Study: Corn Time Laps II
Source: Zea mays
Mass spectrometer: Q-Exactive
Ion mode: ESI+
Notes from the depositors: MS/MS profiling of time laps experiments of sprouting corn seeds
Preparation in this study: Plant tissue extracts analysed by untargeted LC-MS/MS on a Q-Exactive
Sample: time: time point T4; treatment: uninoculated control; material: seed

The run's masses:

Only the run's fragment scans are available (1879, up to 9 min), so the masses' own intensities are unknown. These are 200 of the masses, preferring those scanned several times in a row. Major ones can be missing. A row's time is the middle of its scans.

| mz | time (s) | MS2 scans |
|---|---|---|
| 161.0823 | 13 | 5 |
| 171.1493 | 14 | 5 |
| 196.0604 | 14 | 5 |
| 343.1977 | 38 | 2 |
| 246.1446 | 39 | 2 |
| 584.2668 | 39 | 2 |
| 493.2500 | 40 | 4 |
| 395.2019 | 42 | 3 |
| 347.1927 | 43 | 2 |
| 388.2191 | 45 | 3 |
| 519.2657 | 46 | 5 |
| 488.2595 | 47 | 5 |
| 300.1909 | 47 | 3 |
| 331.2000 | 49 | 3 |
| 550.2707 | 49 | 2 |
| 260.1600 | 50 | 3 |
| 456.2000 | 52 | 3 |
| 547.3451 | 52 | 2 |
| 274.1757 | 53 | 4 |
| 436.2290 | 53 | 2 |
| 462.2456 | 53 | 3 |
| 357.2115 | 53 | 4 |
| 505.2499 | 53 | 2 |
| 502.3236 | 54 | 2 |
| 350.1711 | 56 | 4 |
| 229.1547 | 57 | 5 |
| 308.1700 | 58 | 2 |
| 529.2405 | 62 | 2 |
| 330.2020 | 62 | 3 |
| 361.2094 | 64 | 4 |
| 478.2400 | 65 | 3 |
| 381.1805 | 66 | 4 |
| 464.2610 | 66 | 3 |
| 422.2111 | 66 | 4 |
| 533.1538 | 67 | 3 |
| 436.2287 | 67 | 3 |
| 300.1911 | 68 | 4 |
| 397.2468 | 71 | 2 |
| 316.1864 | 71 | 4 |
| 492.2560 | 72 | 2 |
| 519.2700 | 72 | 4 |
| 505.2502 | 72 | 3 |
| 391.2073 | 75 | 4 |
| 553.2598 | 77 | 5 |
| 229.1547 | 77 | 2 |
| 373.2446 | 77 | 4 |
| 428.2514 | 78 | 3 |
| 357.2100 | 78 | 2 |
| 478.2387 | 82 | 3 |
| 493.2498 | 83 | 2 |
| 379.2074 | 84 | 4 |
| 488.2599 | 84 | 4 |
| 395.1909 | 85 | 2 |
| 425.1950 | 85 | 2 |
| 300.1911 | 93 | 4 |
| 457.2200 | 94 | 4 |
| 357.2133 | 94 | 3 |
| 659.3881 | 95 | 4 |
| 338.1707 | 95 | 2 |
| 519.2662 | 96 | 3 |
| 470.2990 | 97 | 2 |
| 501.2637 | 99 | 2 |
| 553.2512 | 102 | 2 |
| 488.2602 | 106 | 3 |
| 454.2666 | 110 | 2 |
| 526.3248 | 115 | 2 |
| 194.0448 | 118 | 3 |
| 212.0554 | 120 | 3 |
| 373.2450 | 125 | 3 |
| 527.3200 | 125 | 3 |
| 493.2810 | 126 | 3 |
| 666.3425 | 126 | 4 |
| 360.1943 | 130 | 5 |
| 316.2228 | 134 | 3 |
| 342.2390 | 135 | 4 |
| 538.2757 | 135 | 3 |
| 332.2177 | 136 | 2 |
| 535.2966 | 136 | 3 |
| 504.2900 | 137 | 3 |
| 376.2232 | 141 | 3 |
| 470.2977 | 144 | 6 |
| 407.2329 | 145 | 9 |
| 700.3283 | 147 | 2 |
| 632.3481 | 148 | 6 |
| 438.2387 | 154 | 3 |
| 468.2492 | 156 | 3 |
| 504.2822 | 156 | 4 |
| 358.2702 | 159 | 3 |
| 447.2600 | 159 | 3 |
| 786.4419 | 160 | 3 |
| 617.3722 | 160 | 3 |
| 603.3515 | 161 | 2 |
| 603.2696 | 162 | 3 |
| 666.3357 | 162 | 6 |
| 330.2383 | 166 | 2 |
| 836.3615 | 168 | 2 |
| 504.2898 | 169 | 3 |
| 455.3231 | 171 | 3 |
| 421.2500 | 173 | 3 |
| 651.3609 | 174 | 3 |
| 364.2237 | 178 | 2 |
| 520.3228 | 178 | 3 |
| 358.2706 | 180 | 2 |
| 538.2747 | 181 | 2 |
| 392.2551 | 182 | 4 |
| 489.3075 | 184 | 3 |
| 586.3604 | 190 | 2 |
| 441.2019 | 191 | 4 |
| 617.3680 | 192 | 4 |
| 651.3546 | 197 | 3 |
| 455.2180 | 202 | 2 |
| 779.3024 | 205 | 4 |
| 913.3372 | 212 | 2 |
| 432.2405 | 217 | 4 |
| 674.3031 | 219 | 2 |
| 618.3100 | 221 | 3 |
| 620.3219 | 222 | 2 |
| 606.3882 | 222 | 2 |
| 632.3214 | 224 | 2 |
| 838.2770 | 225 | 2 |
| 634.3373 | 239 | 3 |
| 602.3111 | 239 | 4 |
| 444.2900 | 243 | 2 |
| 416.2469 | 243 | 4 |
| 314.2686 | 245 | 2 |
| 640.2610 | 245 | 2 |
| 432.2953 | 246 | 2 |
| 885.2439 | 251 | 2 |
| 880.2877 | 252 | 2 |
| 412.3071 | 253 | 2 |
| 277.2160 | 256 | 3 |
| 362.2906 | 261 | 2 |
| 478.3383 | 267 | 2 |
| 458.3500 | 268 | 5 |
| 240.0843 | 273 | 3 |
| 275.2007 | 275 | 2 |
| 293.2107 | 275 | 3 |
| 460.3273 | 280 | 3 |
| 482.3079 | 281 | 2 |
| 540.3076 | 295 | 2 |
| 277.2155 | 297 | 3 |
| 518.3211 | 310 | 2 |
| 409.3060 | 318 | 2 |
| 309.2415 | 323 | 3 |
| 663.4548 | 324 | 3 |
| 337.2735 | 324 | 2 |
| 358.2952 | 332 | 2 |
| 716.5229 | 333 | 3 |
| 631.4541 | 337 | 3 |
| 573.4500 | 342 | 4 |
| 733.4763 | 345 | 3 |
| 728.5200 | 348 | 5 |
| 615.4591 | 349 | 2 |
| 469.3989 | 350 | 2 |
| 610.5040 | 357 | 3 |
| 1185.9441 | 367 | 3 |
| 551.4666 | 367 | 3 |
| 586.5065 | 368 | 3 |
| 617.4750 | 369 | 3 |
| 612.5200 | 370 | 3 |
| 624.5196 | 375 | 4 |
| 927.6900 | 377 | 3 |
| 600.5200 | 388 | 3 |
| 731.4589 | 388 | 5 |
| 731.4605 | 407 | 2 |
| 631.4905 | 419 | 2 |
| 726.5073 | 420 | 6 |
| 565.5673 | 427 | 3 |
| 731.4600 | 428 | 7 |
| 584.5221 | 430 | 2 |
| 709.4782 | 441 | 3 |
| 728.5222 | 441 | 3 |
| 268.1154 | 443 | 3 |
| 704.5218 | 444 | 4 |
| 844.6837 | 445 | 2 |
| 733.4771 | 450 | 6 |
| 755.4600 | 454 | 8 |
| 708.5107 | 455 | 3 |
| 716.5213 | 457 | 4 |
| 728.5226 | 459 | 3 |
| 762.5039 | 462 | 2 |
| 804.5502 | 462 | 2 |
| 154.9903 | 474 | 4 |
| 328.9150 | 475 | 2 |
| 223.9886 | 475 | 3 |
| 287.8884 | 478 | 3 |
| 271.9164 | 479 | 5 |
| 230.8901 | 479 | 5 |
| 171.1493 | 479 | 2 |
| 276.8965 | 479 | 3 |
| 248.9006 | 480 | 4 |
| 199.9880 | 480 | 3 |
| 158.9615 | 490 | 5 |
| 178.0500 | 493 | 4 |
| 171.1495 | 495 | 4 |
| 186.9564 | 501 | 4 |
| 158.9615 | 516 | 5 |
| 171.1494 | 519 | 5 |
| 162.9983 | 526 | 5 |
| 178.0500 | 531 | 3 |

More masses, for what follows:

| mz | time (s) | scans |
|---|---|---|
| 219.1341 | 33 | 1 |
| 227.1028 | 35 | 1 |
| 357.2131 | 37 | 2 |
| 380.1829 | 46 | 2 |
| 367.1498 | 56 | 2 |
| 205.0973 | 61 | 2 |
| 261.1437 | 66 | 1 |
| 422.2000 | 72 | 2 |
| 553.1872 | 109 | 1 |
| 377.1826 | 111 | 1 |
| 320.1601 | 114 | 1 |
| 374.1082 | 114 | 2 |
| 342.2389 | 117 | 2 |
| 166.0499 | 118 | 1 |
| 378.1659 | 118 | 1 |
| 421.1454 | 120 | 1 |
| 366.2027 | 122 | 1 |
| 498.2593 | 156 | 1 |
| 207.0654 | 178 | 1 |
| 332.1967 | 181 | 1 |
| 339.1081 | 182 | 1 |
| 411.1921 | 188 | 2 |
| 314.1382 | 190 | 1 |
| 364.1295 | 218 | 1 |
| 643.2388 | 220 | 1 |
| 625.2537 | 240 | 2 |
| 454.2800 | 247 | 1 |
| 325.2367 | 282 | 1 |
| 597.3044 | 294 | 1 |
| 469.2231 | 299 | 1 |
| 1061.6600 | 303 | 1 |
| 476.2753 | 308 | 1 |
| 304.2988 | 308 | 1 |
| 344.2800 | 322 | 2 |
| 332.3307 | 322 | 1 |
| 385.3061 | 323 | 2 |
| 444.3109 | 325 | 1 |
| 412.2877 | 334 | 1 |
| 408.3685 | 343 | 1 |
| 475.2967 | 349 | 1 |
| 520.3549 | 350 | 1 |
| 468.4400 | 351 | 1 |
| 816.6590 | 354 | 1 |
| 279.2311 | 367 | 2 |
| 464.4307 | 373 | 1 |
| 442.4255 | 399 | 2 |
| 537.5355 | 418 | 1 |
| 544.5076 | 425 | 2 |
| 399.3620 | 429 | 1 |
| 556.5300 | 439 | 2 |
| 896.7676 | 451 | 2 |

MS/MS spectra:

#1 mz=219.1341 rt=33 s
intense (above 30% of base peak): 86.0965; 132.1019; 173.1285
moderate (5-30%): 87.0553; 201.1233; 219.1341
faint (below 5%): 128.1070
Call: Serylleucine, C9H18N2O4, [M+H]+, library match (level 2). SMILES CC(C)CC(NC(=O)C(N)CO)C(=O)O No standard was run, so an isomer is possible. Compound class: Carboxylic acids and derivatives.
Peak assignments: 219.1341 precursor; 201.1233 C9H17N2O3+ (H2O lost); 173.1285 C8H17N2O2+ (CH2O2 lost); 132.1019 C6H14NO2+ (C3H5NO2 lost); 87.0553 C3H7N2O+; 86.0965 C5H12N+

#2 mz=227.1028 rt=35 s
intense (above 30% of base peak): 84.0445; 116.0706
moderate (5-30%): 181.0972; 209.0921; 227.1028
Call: PyroGlu-Pro, C10H14N2O4, [M+H]+, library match (level 2). SMILES O=C1CCC(C(=O)N2CCCC2C(=O)O)N1. Compound class: Organic acids and derivatives / Carboxylic acids and derivatives.
Peak assignments: 227.1028 precursor; 209.0921 C10H13N2O3+ (H2O lost); 181.0972 C9H13N2O2+ (CH2O2 lost); 116.0706 C5H10NO2+; 84.0445 C4H6NO+ (piece *C1CCC(=O)N1)

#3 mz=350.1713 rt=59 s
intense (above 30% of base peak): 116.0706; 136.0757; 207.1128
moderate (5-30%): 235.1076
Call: Likely Ala-Tyr-Pro, CC(N)C(=O)NC(Cc1ccc(O)cc1)C(=O)N1CCCC1C(=O)O or a close isomer (C17H23N3O5, [M+H]+). Class: Carboxylic acids and derivatives.
Peak assignments: 235.1076 C12H15N2O3+; 207.1128 C11H15N2O2+; 136.0757 C8H10NO+; 116.0706 C5H10NO2+

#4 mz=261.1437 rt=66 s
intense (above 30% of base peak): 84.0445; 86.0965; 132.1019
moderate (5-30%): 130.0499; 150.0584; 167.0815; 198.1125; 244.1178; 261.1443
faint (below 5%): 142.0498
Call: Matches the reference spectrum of gamma-Glutamylleucine. Formula C11H20N2O5, ion [M+H]+, structure CC(C)CC(NC(=O)CCC(N)C(=O)O)C(=O)O. Isomers are not excluded.
Peak assignments: 261.1443 precursor; 244.1178 C11H18NO5+ (NH3 lost); 198.1125 C10H16NO3+ (CH5NO2 lost); 142.0498 C6H8NO3+; 132.1019 C6H14NO2+; 130.0499 C5H8NO3+; 86.0965 C5H12N+; 84.0445 C4H6NO+

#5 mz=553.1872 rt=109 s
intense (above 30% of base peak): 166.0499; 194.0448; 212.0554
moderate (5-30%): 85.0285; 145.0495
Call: [M+NH4]+ of C21H29NO15; a weak lead is DIBOA dihexose, COc1ccc2c(c1)OC(OC1OC(CO)C(O)C(OC3OC(CO)C(O)C(O)C3O)C1O)C(=O)N2O or something close to it. Class: Benzoxazines.
Peak assignments: 212.0554 C9H10NO5+; 194.0448 C9H8NO4+; 166.0499 C8H8NO3+; 145.0495 C6H9O4+; 85.0285 C4H5O2+
Candidates for C21H29NO15 [M+NH4]+, with the chance of each: DIBOA dihexose, COc1ccc2c(c1)OC(OC1OC(CO)C(O)C(OC3OC(CO)C(O)C(O)C3O)C1O)C(=O)N2O: 0.26; COc1ccc2c(c1)OC(OC1OC(CO)C(O)C(O)C1O)C(=O)N2OC1OC(CO)C(O)C(O)C1O: 0.13; COc1ccc2c(c1)OC(OC1OC(COC3OC(CO)C(O)C(O)C3O)C(O)C(O)C1O)C(=O)N2O (in silico): 0.05; COc1ccc2c(c1)OC(OC1OC(CO)C(OC3OC(CO)C(O)C(O)C3O)C(O)C1O)C(=O)N2O (in silico): 0.03; DIMBOA + O-Hex-Hex, COc1ccc2c(c1)OC(OC1OC(CO)C(O)C(O)C1OC1OC(CO)C(O)C(O)C1O)C(=O)N2O (in silico): 0.03; something else: 0.50

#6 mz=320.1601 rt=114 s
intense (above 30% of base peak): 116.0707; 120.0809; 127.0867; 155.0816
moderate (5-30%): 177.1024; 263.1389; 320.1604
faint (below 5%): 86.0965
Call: [M+H]+ of C16H21N3O4; a weak lead is Gly-Phe-Pro, NCC(=O)NC(Cc1ccccc1)C(=O)N1CCCC1C(=O)O or something close to it.
Peak assignments: 320.1604 precursor; 263.1389 C14H19N2O3+ (C2H3NO lost); 177.1024 C10H13N2O+; 155.0816 C7H11N2O2+; 127.0867 C6H11N2O+; 120.0809 C8H10N+; 116.0707 C5H10NO2+; 86.0965 C5H12N+
Candidates for C16H21N3O4 [M+H]+, with the chance of each: Gly-Phe-Pro, NCC(=O)NC(Cc1ccccc1)C(=O)N1CCCC1C(=O)O: 0.34; Gly-Pro-Phe, NCC(=O)N1CCCC1C(=O)NC(Cc1ccccc1)C(=O)O: 0.15; something else: 0.51

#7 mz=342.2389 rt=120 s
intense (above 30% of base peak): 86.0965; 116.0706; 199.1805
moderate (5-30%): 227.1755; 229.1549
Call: [M+H]+ of C17H31N3O4; a weak lead is Ile-Ile-Pro, CCC(C)C(N)C(=O)NC(C(=O)N1CCCC1C(=O)O)C(C)CC or something close to it. Class: Carboxylic acids and derivatives.
Peak assignments: 229.1549 C11H21N2O3+; 227.1755 C12H23N2O2+; 199.1805 C11H23N2O+; 116.0706 C5H10NO2+; 86.0965 C5H12N+
Candidates for C17H31N3O4 [M+H]+, with the chance of each: Ile-Ile-Pro, CCC(C)C(N)C(=O)NC(C(=O)N1CCCC1C(=O)O)C(C)CC: 0.25; Ile-Leu-Pro, CCC(C)C(N)C(=O)NC(CC(C)C)C(=O)N1CCCC1C(=O)O: 0.08; Leu-Ile-Pro, CCC(C)C(NC(=O)C(N)CC(C)C)C(=O)N1CCCC1C(=O)O: 0.05; Leu-Leu-Pro, CC(C)CC(N)C(=O)NC(CC(C)C)C(=O)N1CCCC1C(=O)O: 0.05; something else: 0.57

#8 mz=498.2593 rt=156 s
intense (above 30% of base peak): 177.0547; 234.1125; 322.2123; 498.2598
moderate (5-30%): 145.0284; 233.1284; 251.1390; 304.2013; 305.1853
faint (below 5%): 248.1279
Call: Neutral formula C27H35N3O6 ([M+H]+); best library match Di-feruloyl-spermidine, SMILES C(CCNC(=O)C=Cc1ccc(O)c(OC)c1)CNCCCNC(=O)C=Cc1ccc(O)c(OC)c1. Isomers are not excluded. Compound class: Phenols.
Peak assignments: 498.2598 precursor; 322.2123 C17H28N3O3+; 305.1853 C17H25N2O3+; 234.1125 C13H16NO3+ (piece *CCCNC(=O)C=Cc1ccc(O)c(OC)c1); 177.0547 C10H9O3+ feruloyl acylium; 145.0284 C9H5O2+

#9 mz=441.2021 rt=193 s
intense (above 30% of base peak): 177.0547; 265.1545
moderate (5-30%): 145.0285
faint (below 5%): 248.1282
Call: [M+H]+ of Diferuloyl putrescine (C24H28N2O6); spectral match. COc1cc(C=CC(=O)NCCCCNC(=O)C=Cc2ccc(O)c(OC)c2)ccc1O A positional isomer or stereoisomer could give the same spectrum. (Benzenoids > Phenols).
Peak assignments: 265.1545 C14H21N2O3+ (piece *NCCCCNC(=O)C=Cc1ccc(O)c(OC)c1); 248.1282 C14H18NO3+ (piece *CCCCNC(=O)C=Cc1ccc(O)c(OC)c1); 177.0547 C10H9O3+ feruloyl acylium; 145.0285 C9H5O2+

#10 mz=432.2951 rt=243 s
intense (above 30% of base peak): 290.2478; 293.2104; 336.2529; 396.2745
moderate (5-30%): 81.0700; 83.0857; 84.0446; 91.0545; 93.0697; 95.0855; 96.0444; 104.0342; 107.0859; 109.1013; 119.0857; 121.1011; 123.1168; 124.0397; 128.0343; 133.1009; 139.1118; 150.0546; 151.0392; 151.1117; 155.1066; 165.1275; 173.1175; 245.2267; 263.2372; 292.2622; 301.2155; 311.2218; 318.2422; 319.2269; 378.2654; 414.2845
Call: [M+H]+ of C22H41NO7; a weak lead is 4-acetyloxy-2-amino-3,5,14-trihydroxyicos-6-enoic acid, CCCCCCC(O)CCCCCCC=CC(O)C(OC(C)=O)C(O)C(N)C(=O)O or something close to it.
Peak assignments: 414.2845 C22H40NO6+ (H2O lost); 396.2745 C22H38NO5+ (2 H2O lost); 378.2654 C22H36NO4+ (3 H2O lost); 336.2529 C20H34NO3+; 319.2269 C20H31O3+; 318.2422 C20H32NO2+; 311.2218 C18H31O4+; 301.2155 C20H29O2+; 292.2622 C19H34NO+; 290.2478 C19H32NO+; 263.2372 C18H31O+; 173.1175 C9H17O3+; 165.1275 C11H17O+; 155.1066 C9H15O2+; 151.1117 C10H15O+; 151.0392 C8H7O3+; 150.0546 C8H8NO2+; 139.1118 C9H15O+; 133.1009 C10H13+; 128.0343 C5H6NO3+; 124.0397 C6H6NO2+; 123.1168 C9H15+; 121.1011 C9H13+; 119.0857 C9H11+; 109.1013 C8H13+; 107.0859 C8H11+; 104.0342 C3H6NO3+; 96.0444 C5H6NO+; 95.0855 C7H11+; 93.0697 C7H9+; 91.0545 C7H7+; 84.0446 C4H6NO+; 83.0857 C6H11+; 81.0700 C6H9+

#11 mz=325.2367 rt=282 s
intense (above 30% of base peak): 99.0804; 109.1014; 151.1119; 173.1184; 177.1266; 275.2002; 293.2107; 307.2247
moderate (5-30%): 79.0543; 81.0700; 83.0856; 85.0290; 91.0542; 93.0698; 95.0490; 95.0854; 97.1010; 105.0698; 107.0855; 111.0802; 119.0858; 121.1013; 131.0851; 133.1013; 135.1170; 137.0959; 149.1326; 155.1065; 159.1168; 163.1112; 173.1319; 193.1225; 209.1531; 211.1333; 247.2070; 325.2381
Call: Tentatively the lipid FA 18:3;O2 methyl ester (C19H32O4, [M+H]+).
Peak assignments: 325.2381 precursor; 293.2107 C18H29O3+ (CH4O lost); 275.2002 C18H27O2+; 247.2070 C17H27O+ (C2H6O3 lost); 211.1333 C12H19O3+; 209.1531 C13H21O2+; 193.1225 C12H17O2+; 177.1266 C12H17O+; 173.1319 C13H17+; 163.1112 C11H15O+; 159.1168 C12H15+; 155.1065 C9H15O2+; 151.1119 C10H15O+; 149.1326 C11H17+; 137.0959 C9H13O+; 135.1170 C10H15+; 133.1013 C10H13+; 131.0851 C10H11+; 121.1013 C9H13+; 119.0858 C9H11+; 111.0802 C7H11O+; 109.1014 C8H13+; 107.0855 C8H11+; 105.0698 C8H9+; 99.0804 C6H11O+; 97.1010 C7H13+; 95.0854 C7H11+; 95.0490 C6H7O+; 93.0698 C7H9+; 91.0542 C7H7+; 85.0290 C4H5O2+; 83.0856 C6H11+; 81.0700 C6H9+; 79.0543 C6H7+

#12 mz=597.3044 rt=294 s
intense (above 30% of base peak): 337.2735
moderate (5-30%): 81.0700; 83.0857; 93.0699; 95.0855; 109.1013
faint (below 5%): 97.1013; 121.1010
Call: Tentatively the lipid LPI 18:2 (C27H49O12P, [M+H]+).
Peak assignments: 337.2735 C21H37O3+; 121.1010 C9H13+; 109.1013 C8H13+; 97.1013 C7H13+; 95.0855 C7H11+; 93.0699 C7H9+; 83.0857 C6H11+; 81.0700 C6H9+

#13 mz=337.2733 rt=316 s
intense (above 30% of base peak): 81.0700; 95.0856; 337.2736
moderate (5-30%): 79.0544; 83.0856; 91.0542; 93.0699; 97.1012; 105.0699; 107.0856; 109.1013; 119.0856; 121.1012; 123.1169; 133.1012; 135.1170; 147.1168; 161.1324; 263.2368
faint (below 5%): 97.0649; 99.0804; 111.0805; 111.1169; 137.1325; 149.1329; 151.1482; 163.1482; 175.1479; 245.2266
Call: Tentatively the lipid MG 18:2 (C21H38O4, [M+H-H2O]+).
Peak assignments: 337.2736 precursor; 263.2368 C18H31O+ (C3H6O2 lost); 245.2266 C18H29+ (C3H8O3 lost); 175.1479 C13H19+; 163.1482 C12H19+; 161.1324 C12H17+; 151.1482 C11H19+; 149.1329 C11H17+; 147.1168 C11H15+; 137.1325 C10H17+; 135.1170 C10H15+; 133.1012 C10H13+; 123.1169 C9H15+; 121.1012 C9H13+; 119.0856 C9H11+; 111.1169 C8H15+; 111.0805 C7H11O+; 109.1013 C8H13+; 107.0856 C8H11+; 105.0699 C8H9+; 99.0804 C6H11O+; 97.1012 C7H13+; 97.0649 C6H9O+; 95.0856 C7H11+; 93.0699 C7H9+; 91.0542 C7H7+; 83.0856 C6H11+; 81.0700 C6H9+; 79.0544 C6H7+

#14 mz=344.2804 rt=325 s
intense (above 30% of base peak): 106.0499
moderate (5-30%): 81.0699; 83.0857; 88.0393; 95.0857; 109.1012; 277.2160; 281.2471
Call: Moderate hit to Ser-C16:0, CCCCCCCCCCCCCCCC(=O)NC(CO)C(=O)O; C19H37NO4 as [M+H]+. The formula is firmer than the structure. Chain, branch and double-bond positions are not determined.
Peak assignments: 109.1012 C8H13+; 106.0499 C3H8NO3+; 95.0857 C7H11+; 88.0393 C3H6NO2+; 83.0857 C6H11+; 81.0699 C6H9+

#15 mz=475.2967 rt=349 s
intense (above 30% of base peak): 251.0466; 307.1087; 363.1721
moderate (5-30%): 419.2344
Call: [M+H]+ of C28H43O4P; best candidate, uncertain: bis(2,4-ditert-butylphenyl) hydrogen phosphate, CC(C)(C)c1ccc(OP(=O)(O)Oc2ccc(C(C)(C)C)cc2C(C)(C)C)c(C(C)(C)C)c1. Class: Organic phosphoric acids and derivatives.
Peak assignments: 419.2344 C24H36O4P+ (C4H8 lost); 363.1721 C20H28O4P+; 307.1087 C16H20O4P+; 251.0466 C12H12O4P+
Candidates for C28H43O4P [M+H]+, with the chance of each: bis(2,4-ditert-butylphenyl) hydrogen phosphate, CC(C)(C)c1ccc(OP(=O)(O)Oc2ccc(C(C)(C)C)cc2C(C)(C)C)c(C(C)(C)C)c1: 0.59; something else: 0.41

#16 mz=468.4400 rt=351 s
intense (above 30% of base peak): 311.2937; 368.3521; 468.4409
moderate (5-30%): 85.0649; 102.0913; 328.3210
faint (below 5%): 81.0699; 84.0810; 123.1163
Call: Likely CCCCCCCCCCCCCCCCCC(=O)OCCN1C(C)(C)CC(O)CC1(C)C or a close isomer (C29H57NO3, [M+H]+). Class: Fatty Acyls.
Peak assignments: 468.4409 precursor; 368.3521 C23H46NO2+; 328.3210 C20H42NO2+; 311.2937 C20H39O2+; 123.1163 C9H15+; 102.0913 C5H12NO+; 85.0649 C5H9O+; 84.0810 C5H10N+; 81.0699 C6H9+

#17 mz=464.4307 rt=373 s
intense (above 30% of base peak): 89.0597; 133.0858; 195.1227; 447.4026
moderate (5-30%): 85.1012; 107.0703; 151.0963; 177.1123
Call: [M+NH4]+ of C26H54O5; a weak lead is 2-[2-[2-(2-octadecoxyethoxy)ethoxy]ethoxy]ethanol, CCCCCCCCCCCCCCCCCCOCCOCCOCCOCCO or something close to it.
Peak assignments: 447.4026 C26H55O5+ (NH3 lost); 195.1227 C8H19O5+; 151.0963 C6H15O4+; 107.0703 C4H11O3+; 85.1012 C6H13+

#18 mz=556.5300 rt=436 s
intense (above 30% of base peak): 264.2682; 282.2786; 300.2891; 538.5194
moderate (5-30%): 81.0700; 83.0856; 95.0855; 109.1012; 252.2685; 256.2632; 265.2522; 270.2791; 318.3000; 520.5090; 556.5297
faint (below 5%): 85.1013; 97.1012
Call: Probably Cer 34:0;O3, C34H69NO4, as [M+H]+.
Peak assignments: 556.5297 precursor; 538.5194 C34H68NO3+ (H2O lost); 520.5090 C34H66NO2+ (2 H2O lost); 318.3000 C18H40NO3+; 300.2891 C18H38NO2+; 282.2786 C18H36NO+; 270.2791 C17H36NO+; 265.2522 C18H33O+; 264.2682 C18H34N+; 256.2632 C16H34NO+; 252.2685 C17H34N+; 109.1012 C8H13+; 97.1012 C7H13+; 95.0855 C7H11+; 85.1013 C6H13+; 83.0856 C6H11+; 81.0700 C6H9+

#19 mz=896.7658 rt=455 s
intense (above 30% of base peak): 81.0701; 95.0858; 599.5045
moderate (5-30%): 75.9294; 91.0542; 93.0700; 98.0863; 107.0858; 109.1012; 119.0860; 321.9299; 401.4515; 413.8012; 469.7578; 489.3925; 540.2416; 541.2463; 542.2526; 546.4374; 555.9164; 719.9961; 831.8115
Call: triacylglycerol; TG 54:6; C57H98O6; [M+NH4]+. Only the total of carbons and double bonds is known.
Peak assignments: 599.5045 C39H67O4+; 489.3925 C31H53O4+; 119.0860 C9H11+; 109.1012 C8H13+; 107.0858 C8H11+; 95.0858 C7H11+; 93.0700 C7H9+; 91.0542 C7H7+; 81.0701 C6H9+

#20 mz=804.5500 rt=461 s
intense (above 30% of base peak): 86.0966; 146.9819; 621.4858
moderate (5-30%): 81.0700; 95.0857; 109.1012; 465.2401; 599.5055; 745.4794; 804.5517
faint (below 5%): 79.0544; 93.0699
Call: Tentatively the lipid PC 36:4 (C44H80NO8P, [M+Na]+).
Peak assignments: 804.5517 precursor; 745.4794 C41H71NaO8P+ (C3H9N lost); 599.5055 C39H67O4+; 146.9819 C2H5NaO4P+; 109.1012 C8H13+; 95.0857 C7H11+; 93.0699 C7H9+; 86.0966 C5H12N+; 81.0700 C6H9+; 79.0544 C6H7+

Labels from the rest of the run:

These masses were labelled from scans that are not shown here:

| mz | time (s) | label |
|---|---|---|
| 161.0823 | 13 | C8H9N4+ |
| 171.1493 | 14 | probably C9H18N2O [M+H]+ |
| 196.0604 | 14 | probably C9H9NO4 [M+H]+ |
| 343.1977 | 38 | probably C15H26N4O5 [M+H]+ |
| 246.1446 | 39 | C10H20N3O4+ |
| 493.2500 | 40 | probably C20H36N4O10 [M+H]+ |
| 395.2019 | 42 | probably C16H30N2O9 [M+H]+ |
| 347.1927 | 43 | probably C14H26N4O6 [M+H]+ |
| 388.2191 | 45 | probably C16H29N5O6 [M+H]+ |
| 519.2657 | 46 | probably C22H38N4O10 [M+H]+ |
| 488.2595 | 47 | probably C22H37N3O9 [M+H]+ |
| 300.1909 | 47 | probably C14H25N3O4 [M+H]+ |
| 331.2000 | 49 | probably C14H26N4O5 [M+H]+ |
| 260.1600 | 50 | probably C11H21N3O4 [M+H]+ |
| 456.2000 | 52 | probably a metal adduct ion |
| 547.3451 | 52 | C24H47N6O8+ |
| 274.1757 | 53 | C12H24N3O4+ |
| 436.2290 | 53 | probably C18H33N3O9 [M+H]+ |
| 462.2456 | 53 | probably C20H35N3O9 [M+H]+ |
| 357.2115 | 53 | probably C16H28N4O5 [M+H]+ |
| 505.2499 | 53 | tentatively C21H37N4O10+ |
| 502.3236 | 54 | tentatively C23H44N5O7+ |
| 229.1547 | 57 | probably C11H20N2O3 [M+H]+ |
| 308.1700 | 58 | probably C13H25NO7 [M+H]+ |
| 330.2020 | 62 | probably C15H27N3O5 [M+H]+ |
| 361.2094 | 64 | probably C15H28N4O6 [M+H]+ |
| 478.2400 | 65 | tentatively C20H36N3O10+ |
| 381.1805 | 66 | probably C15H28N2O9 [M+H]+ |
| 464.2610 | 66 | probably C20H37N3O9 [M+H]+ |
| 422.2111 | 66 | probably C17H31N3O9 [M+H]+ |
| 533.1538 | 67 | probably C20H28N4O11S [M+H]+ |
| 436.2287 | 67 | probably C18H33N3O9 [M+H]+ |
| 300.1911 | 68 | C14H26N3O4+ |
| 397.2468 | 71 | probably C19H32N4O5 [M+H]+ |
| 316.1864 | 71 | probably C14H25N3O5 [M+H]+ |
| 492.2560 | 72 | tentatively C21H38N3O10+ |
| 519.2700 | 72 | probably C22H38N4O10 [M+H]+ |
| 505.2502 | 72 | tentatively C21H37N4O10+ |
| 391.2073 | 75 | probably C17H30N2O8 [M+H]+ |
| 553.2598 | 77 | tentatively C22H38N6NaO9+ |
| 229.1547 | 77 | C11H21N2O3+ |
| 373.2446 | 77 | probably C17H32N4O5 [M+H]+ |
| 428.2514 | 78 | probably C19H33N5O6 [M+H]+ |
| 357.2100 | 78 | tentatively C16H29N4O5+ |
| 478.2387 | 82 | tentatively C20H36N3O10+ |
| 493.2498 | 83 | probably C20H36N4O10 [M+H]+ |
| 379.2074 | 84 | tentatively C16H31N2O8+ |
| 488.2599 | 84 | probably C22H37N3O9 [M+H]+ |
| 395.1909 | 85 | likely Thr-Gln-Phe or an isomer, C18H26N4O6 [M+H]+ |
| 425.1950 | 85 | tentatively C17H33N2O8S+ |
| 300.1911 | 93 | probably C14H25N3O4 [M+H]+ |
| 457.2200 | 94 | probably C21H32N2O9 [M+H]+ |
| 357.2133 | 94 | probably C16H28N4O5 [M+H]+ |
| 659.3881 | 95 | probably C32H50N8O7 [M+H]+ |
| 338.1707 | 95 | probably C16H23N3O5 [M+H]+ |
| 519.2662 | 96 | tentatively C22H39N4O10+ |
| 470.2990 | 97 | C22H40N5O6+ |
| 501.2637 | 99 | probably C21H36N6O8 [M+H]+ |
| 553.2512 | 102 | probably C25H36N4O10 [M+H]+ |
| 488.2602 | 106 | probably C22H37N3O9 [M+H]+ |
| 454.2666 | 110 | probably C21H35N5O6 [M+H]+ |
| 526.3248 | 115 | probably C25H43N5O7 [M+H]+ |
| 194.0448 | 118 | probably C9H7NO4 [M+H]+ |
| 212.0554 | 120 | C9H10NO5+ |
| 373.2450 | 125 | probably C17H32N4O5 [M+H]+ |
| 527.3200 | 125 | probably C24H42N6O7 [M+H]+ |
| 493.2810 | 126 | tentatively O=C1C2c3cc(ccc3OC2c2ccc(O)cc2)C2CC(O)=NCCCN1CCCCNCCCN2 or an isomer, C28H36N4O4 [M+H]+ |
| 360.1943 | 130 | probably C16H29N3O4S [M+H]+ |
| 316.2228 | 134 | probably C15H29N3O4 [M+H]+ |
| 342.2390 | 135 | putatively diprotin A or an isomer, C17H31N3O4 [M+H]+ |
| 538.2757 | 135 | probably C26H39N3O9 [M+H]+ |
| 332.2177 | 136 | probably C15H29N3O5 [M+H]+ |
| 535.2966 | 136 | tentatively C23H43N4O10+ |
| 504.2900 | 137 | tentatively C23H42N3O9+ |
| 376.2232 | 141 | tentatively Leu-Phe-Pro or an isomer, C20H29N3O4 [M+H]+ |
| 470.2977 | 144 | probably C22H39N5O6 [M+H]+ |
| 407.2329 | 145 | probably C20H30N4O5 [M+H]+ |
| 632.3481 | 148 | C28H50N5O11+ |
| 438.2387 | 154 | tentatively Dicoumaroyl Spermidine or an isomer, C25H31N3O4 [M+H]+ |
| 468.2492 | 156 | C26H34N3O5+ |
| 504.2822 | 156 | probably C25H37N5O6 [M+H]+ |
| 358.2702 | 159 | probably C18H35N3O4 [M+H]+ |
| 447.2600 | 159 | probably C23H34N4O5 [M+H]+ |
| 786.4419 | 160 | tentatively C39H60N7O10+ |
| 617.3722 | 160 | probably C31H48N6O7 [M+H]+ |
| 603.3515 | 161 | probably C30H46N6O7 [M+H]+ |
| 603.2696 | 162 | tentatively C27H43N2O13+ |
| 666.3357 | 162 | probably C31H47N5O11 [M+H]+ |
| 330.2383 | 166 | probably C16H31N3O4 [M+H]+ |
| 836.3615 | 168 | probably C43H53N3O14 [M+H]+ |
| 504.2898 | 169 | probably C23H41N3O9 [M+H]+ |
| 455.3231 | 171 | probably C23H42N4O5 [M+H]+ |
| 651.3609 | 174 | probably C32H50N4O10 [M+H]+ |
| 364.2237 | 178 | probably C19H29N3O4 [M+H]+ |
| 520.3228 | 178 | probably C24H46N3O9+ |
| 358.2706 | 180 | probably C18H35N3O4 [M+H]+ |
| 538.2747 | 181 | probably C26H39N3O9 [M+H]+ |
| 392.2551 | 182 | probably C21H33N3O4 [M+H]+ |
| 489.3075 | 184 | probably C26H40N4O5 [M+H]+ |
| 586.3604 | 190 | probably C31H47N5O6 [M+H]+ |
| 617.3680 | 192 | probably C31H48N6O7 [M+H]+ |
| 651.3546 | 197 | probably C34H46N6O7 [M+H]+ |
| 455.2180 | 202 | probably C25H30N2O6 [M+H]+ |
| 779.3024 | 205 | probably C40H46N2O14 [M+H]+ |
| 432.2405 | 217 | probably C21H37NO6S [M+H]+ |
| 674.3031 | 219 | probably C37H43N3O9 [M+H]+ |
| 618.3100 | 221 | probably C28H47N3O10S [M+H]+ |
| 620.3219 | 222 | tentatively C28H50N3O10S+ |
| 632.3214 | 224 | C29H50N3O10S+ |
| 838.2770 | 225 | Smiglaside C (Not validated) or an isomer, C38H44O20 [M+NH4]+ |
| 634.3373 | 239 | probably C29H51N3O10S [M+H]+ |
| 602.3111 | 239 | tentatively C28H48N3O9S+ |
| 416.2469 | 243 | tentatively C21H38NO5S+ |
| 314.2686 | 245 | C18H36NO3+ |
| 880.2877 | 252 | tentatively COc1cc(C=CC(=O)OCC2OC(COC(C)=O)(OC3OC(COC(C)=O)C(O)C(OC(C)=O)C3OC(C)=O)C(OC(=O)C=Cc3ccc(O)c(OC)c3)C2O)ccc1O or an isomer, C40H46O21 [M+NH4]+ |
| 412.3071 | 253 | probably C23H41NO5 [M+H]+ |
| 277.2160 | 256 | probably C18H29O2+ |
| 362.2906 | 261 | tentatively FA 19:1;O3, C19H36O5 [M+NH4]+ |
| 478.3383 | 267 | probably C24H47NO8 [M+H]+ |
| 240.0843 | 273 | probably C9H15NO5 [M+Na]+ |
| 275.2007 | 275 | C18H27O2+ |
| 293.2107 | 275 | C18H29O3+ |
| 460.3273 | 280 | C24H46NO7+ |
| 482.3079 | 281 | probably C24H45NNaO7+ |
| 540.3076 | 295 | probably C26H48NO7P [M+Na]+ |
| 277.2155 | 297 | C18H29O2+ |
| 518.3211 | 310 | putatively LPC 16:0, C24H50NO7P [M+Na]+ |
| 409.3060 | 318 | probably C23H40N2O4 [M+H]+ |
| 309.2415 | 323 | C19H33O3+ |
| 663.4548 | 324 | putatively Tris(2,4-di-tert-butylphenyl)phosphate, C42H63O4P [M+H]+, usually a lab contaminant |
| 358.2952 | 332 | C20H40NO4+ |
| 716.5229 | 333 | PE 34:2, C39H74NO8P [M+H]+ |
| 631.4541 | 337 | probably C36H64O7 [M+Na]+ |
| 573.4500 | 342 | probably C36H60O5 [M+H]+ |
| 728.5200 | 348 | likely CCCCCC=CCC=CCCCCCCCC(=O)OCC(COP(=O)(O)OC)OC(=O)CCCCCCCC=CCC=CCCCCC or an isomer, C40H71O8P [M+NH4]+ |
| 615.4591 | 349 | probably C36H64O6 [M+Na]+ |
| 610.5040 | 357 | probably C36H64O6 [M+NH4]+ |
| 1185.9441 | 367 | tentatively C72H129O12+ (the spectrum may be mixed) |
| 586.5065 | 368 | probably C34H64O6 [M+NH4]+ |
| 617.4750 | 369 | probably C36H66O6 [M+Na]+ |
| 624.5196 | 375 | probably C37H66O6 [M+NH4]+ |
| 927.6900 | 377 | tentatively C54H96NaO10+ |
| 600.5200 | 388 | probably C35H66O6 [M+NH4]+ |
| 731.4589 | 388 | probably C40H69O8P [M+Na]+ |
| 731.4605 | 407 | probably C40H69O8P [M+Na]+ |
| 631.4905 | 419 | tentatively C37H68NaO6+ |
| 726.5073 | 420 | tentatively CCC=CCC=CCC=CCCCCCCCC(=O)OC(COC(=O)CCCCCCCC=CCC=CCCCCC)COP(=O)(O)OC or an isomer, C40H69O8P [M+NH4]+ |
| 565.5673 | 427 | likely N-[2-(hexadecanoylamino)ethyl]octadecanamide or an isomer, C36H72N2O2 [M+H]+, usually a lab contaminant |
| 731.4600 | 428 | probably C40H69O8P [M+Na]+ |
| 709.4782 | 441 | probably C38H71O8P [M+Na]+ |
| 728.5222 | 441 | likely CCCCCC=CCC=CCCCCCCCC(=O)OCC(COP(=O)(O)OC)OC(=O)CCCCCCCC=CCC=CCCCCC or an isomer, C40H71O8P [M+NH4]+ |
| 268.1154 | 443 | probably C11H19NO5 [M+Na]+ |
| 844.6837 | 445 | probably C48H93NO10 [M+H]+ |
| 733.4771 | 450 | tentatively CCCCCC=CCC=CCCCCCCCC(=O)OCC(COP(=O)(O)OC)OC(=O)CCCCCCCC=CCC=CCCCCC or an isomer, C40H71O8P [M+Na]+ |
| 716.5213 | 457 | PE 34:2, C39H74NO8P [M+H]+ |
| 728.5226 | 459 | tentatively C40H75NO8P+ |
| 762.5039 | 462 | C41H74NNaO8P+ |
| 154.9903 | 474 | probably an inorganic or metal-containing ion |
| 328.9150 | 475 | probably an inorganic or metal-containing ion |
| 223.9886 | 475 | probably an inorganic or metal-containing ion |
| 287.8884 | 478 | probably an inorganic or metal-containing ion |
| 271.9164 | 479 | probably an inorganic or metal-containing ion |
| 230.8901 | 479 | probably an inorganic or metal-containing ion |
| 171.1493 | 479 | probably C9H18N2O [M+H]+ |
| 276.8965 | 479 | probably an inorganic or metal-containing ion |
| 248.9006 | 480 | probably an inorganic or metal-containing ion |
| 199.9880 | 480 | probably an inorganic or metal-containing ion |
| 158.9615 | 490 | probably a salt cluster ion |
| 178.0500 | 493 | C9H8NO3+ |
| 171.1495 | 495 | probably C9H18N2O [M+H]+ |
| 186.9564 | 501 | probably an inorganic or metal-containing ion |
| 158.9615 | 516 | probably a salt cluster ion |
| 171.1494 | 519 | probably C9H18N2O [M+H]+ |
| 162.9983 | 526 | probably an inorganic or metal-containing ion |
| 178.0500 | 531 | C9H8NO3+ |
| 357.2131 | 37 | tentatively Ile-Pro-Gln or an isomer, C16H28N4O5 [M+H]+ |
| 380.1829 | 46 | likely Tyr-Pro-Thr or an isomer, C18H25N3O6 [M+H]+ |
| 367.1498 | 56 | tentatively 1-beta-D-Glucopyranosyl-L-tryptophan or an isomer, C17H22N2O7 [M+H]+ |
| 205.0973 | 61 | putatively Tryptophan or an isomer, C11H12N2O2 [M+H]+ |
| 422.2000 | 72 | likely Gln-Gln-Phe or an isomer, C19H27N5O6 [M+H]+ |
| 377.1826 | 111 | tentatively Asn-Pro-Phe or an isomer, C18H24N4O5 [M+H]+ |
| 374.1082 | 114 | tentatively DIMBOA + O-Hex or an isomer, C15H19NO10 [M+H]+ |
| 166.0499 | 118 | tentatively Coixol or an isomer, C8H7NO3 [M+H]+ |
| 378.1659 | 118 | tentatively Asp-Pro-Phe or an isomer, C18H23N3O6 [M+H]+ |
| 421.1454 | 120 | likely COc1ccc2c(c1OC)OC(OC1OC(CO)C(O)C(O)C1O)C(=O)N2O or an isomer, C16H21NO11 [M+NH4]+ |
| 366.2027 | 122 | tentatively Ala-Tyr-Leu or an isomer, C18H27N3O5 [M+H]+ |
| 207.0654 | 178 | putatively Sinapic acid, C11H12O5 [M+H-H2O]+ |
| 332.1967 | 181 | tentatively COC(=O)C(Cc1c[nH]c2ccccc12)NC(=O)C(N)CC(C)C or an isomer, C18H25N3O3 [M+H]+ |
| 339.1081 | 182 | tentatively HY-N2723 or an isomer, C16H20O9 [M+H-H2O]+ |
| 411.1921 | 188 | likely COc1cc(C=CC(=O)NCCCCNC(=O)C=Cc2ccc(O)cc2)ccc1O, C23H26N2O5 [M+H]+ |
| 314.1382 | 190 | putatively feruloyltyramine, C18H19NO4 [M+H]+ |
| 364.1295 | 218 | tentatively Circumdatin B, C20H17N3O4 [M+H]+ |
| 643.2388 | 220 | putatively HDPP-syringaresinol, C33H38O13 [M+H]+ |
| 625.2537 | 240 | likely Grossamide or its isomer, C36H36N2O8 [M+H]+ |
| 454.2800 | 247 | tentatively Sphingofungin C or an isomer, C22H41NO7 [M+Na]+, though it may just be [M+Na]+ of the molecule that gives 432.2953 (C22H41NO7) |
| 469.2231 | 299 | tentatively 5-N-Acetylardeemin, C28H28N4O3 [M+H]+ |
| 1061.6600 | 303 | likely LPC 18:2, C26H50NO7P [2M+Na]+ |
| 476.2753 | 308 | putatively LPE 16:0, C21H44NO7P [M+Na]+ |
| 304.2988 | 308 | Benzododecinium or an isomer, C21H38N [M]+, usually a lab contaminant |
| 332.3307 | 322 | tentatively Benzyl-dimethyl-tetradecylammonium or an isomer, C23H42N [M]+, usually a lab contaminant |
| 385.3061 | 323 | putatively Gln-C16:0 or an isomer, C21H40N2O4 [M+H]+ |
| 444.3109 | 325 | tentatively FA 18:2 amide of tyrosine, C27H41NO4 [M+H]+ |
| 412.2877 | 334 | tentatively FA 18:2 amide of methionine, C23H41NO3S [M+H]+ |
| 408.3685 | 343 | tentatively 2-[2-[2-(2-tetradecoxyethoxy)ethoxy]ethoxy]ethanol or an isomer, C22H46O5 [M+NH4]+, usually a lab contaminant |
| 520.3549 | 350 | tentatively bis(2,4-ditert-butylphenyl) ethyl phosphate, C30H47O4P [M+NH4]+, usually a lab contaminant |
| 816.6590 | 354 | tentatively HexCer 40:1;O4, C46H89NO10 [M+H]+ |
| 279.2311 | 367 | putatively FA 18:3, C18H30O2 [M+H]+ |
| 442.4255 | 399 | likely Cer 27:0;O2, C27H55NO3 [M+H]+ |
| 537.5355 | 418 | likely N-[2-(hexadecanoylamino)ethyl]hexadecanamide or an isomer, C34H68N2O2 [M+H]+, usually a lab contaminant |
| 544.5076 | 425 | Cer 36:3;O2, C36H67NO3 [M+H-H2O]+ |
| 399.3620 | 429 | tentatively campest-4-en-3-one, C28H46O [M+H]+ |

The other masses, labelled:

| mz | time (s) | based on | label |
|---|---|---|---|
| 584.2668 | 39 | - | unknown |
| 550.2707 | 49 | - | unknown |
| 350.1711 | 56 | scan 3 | likely Ala-Tyr-Pro or an isomer, C17H23N3O5 [M+H]+ |
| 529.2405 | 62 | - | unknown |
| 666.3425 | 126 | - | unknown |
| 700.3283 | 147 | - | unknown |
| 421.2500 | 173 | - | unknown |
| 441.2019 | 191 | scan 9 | putatively Diferuloyl putrescine, C24H28N2O6 [M+H]+ |
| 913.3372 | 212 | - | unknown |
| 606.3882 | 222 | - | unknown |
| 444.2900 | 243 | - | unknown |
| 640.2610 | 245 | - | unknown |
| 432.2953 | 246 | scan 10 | tentatively 4-acetyloxy-2-amino-3,5,14-trihydroxyicos-6-enoic acid or an isomer, C22H41NO7 [M+H]+ |
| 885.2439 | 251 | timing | probably [M+Na]+ of the molecule that gives 880.2877 (C40H46O21) |
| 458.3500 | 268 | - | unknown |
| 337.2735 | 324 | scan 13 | tentatively MG 18:2, C21H38O4 [M+H-H2O]+ |
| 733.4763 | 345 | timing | probably [M+Na]+ of the molecule that gives 728.5200 (C40H71O8P) |
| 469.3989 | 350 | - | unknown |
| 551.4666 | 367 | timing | probably [M+H-H2O]+ of the molecule that gives 586.5065 (C34H64O6) |
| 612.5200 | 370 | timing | probably [M+NH4]+ of the molecule that gives 617.4750 (C36H66O6) |
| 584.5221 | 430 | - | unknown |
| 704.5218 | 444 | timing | probably [M+NH4]+ of the molecule that gives 709.4782 (C38H71O8P) |
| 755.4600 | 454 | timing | probably [M+2Na-H]+ of the molecule that gives 733.4771 (C40H71O8P) |
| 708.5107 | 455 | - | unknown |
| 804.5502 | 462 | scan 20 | tentatively PC 36:4, C44H80NO8P [M+Na]+ |
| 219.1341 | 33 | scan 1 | putatively Serylleucine or an isomer, C9H18N2O4 [M+H]+ |
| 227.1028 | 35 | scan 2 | putatively PyroGlu-Pro, C10H14N2O4 [M+H]+ |
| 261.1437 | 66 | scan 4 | putatively gamma-Glutamylleucine or an isomer, C11H20N2O5 [M+H]+ |
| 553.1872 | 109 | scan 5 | tentatively DIBOA dihexose or an isomer, C21H29NO15 [M+NH4]+ |
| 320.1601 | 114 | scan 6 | tentatively Gly-Phe-Pro or an isomer, C16H21N3O4 [M+H]+ |
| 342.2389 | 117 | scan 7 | tentatively Ile-Ile-Pro or an isomer, C17H31N3O4 [M+H]+ |
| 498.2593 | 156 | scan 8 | putatively Di-feruloyl-spermidine, C27H35N3O6 [M+H]+ |
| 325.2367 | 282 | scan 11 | tentatively FA 18:3;O2 methyl ester, C19H32O4 [M+H]+ |
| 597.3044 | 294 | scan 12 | tentatively LPI 18:2, C27H49O12P [M+H]+ |
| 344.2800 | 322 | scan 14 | tentatively Ser-C16:0 or an isomer, C19H37NO4 [M+H]+ |
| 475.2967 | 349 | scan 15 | tentatively bis(2,4-ditert-butylphenyl) hydrogen phosphate, C28H43O4P [M+H]+, usually a lab contaminant |
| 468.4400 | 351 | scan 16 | likely CCCCCCCCCCCCCCCCCC(=O)OCCN1C(C)(C)CC(O)CC1(C)C or an isomer, C29H57NO3 [M+H]+, usually a lab contaminant |
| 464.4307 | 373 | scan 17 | tentatively 2-[2-[2-(2-octadecoxyethoxy)ethoxy]ethoxy]ethanol or an isomer, C26H54O5 [M+NH4]+, usually a lab contaminant |
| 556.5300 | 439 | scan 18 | likely Cer 34:0;O3, C34H69NO4 [M+H]+ |
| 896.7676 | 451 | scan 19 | TG 54:6, C57H98O6 [M+NH4]+ |

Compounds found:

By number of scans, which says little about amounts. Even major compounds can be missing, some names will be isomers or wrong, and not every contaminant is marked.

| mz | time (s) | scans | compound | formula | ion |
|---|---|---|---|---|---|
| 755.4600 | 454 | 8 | tentatively CCCCCC=CCC=CCCCCCCCC(=O)OCC(COP(=O)(O)OC)OC(=O)CCCCCCCC=CCC=CCCCCC or an isomer | C40H71O8P | probably [M+2Na-H]+ |
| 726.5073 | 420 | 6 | tentatively CCC=CCC=CCC=CCCCCCCCC(=O)OC(COC(=O)CCCCCCCC=CCC=CCCCCC)COP(=O)(O)OC or an isomer | C40H69O8P | [M+NH4]+ |
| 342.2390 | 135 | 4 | putatively diprotin A or an isomer | C17H31N3O4 | [M+H]+ |
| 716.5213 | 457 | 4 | PE 34:2 | C39H74NO8P | [M+H]+ |
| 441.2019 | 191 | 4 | putatively Diferuloyl putrescine | C24H28N2O6 | [M+H]+ |
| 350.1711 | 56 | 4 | likely Ala-Tyr-Pro or an isomer | C17H23N3O5 | [M+H]+ |
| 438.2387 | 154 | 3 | tentatively Dicoumaroyl Spermidine or an isomer | C25H31N3O4 | [M+H]+ |
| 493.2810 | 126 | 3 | tentatively O=C1C2c3cc(ccc3OC2c2ccc(O)cc2)C2CC(O)=NCCCN1CCCCNCCCN2 or an isomer | C28H36N4O4 | [M+H]+ |
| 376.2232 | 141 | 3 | tentatively Leu-Phe-Pro or an isomer | C20H29N3O4 | [M+H]+ |
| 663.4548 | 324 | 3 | putatively Tris(2,4-di-tert-butylphenyl)phosphate, usually a lab contaminant | C42H63O4P | [M+H]+ |
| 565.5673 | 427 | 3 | likely N-[2-(hexadecanoylamino)ethyl]octadecanamide or an isomer, usually a lab contaminant | C36H72N2O2 | [M+H]+ |
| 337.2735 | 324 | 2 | tentatively MG 18:2 | C21H38O4 | [M+H-H2O]+ |
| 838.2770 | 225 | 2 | Smiglaside C (Not validated) or an isomer | C38H44O20 | [M+NH4]+ |
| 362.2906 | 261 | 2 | tentatively FA 19:1;O3 | C19H36O5 | [M+NH4]+ |
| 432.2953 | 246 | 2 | tentatively 4-acetyloxy-2-amino-3,5,14-trihydroxyicos-6-enoic acid or an isomer | C22H41NO7 | [M+H]+ |
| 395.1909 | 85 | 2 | likely Thr-Gln-Phe or an isomer | C18H26N4O6 | [M+H]+ |
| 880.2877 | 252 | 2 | tentatively COc1cc(C=CC(=O)OCC2OC(COC(C)=O)(OC3OC(COC(C)=O)C(O)C(OC(C)=O)C3OC(C)=O)C(OC(=O)C=Cc3ccc(O)c(OC)c3)C2O)ccc1O or an isomer | C40H46O21 | [M+NH4]+ |
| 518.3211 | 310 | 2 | putatively LPC 16:0 | C24H50NO7P | [M+Na]+ |
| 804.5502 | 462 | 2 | tentatively PC 36:4 | C44H80NO8P | [M+Na]+ |
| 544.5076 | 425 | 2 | Cer 36:3;O2 | C36H67NO3 | [M+H-H2O]+ |
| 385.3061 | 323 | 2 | putatively Gln-C16:0 or an isomer | C21H40N2O4 | [M+H]+ |
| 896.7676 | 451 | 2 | TG 54:6 | C57H98O6 | [M+NH4]+ |
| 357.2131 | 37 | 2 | tentatively Ile-Pro-Gln or an isomer | C16H28N4O5 | [M+H]+ |
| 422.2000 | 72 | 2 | likely Gln-Gln-Phe or an isomer | C19H27N5O6 | [M+H]+ |
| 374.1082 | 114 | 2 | tentatively DIMBOA + O-Hex or an isomer | C15H19NO10 | [M+H]+ |
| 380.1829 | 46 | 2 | likely Tyr-Pro-Thr or an isomer | C18H25N3O6 | [M+H]+ |
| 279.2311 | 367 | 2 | putatively FA 18:3 | C18H30O2 | [M+H]+ |
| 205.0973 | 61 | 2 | putatively Tryptophan or an isomer | C11H12N2O2 | [M+H]+ |
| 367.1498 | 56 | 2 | tentatively 1-beta-D-Glucopyranosyl-L-tryptophan or an isomer | C17H22N2O7 | [M+H]+ |
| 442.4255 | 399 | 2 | likely Cer 27:0;O2 | C27H55NO3 | [M+H]+ |
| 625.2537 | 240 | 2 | likely Grossamide or its isomer | C36H36N2O8 | [M+H]+ |
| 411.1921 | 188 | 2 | likely COc1cc(C=CC(=O)NCCCCNC(=O)C=Cc2ccc(O)cc2)ccc1O | C23H26N2O5 | [M+H]+ |
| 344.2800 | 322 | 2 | tentatively Ser-C16:0 or an isomer | C19H37NO4 | [M+H]+ |
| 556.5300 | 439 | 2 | likely Cer 34:0;O3 | C34H69NO4 | [M+H]+ |
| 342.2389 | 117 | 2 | tentatively Ile-Ile-Pro or an isomer | C17H31N3O4 | [M+H]+ |
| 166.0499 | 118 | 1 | tentatively Coixol or an isomer | C8H7NO3 | [M+H]+ |
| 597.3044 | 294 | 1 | tentatively LPI 18:2 | C27H49O12P | [M+H]+ |
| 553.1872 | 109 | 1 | tentatively DIBOA dihexose or an isomer | C21H29NO15 | [M+NH4]+ |
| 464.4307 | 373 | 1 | tentatively 2-[2-[2-(2-octadecoxyethoxy)ethoxy]ethoxy]ethanol or an isomer, usually a lab contaminant | C26H54O5 | [M+NH4]+ |
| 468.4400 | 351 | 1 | likely CCCCCCCCCCCCCCCCCC(=O)OCCN1C(C)(C)CC(O)CC1(C)C or an isomer, usually a lab contaminant | C29H57NO3 | [M+H]+ |
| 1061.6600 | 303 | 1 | likely LPC 18:2 | C26H50NO7P | [2M+Na]+ |
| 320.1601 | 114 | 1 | tentatively Gly-Phe-Pro or an isomer | C16H21N3O4 | [M+H]+ |
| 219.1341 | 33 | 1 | putatively Serylleucine or an isomer | C9H18N2O4 | [M+H]+ |
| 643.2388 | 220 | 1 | putatively HDPP-syringaresinol | C33H38O13 | [M+H]+ |
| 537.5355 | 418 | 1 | likely N-[2-(hexadecanoylamino)ethyl]hexadecanamide or an isomer, usually a lab contaminant | C34H68N2O2 | [M+H]+ |
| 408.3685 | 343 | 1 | tentatively 2-[2-[2-(2-tetradecoxyethoxy)ethoxy]ethoxy]ethanol or an isomer, usually a lab contaminant | C22H46O5 | [M+NH4]+ |
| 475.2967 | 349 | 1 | tentatively bis(2,4-ditert-butylphenyl) hydrogen phosphate, usually a lab contaminant | C28H43O4P | [M+H]+ |
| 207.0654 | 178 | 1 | putatively Sinapic acid | C11H12O5 | [M+H-H2O]+ |
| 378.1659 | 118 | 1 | tentatively Asp-Pro-Phe or an isomer | C18H23N3O6 | [M+H]+ |
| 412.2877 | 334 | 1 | tentatively FA 18:2 amide of methionine | C23H41NO3S | [M+H]+ |
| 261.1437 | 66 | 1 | putatively gamma-Glutamylleucine or an isomer | C11H20N2O5 | [M+H]+ |
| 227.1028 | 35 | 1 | putatively PyroGlu-Pro | C10H14N2O4 | [M+H]+ |
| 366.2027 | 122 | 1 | tentatively Ala-Tyr-Leu or an isomer | C18H27N3O5 | [M+H]+ |
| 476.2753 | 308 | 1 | putatively LPE 16:0 | C21H44NO7P | [M+Na]+ |
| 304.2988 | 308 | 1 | Benzododecinium or an isomer, usually a lab contaminant | C21H38N | [M]+ |
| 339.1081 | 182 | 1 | tentatively HY-N2723 or an isomer | C16H20O9 | [M+H-H2O]+ |
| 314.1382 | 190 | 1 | putatively feruloyltyramine | C18H19NO4 | [M+H]+ |
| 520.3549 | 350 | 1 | tentatively bis(2,4-ditert-butylphenyl) ethyl phosphate, usually a lab contaminant | C30H47O4P | [M+NH4]+ |
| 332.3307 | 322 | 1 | tentatively Benzyl-dimethyl-tetradecylammonium or an isomer, usually a lab contaminant | C23H42N | [M]+ |
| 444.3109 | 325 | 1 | tentatively FA 18:2 amide of tyrosine | C27H41NO4 | [M+H]+ |
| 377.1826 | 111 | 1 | tentatively Asn-Pro-Phe or an isomer | C18H24N4O5 | [M+H]+ |
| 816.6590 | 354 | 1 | tentatively HexCer 40:1;O4 | C46H89NO10 | [M+H]+ |
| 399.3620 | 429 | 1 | tentatively campest-4-en-3-one | C28H46O | [M+H]+ |
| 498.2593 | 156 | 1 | putatively Di-feruloyl-spermidine | C27H35N3O6 | [M+H]+ |
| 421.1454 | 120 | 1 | likely COc1ccc2c(c1OC)OC(OC1OC(CO)C(O)C(O)C1O)C(=O)N2O or an isomer | C16H21NO11 | [M+NH4]+ |
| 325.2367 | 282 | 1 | tentatively FA 18:3;O2 methyl ester | C19H32O4 | [M+H]+ |
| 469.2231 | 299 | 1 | tentatively 5-N-Acetylardeemin | C28H28N4O3 | [M+H]+ |
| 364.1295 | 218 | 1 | tentatively Circumdatin B | C20H17N3O4 | [M+H]+ |
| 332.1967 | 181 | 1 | tentatively COC(=O)C(Cc1c[nH]c2ccccc12)NC(=O)C(N)CC(C)C or an isomer | C18H25N3O3 | [M+H]+ |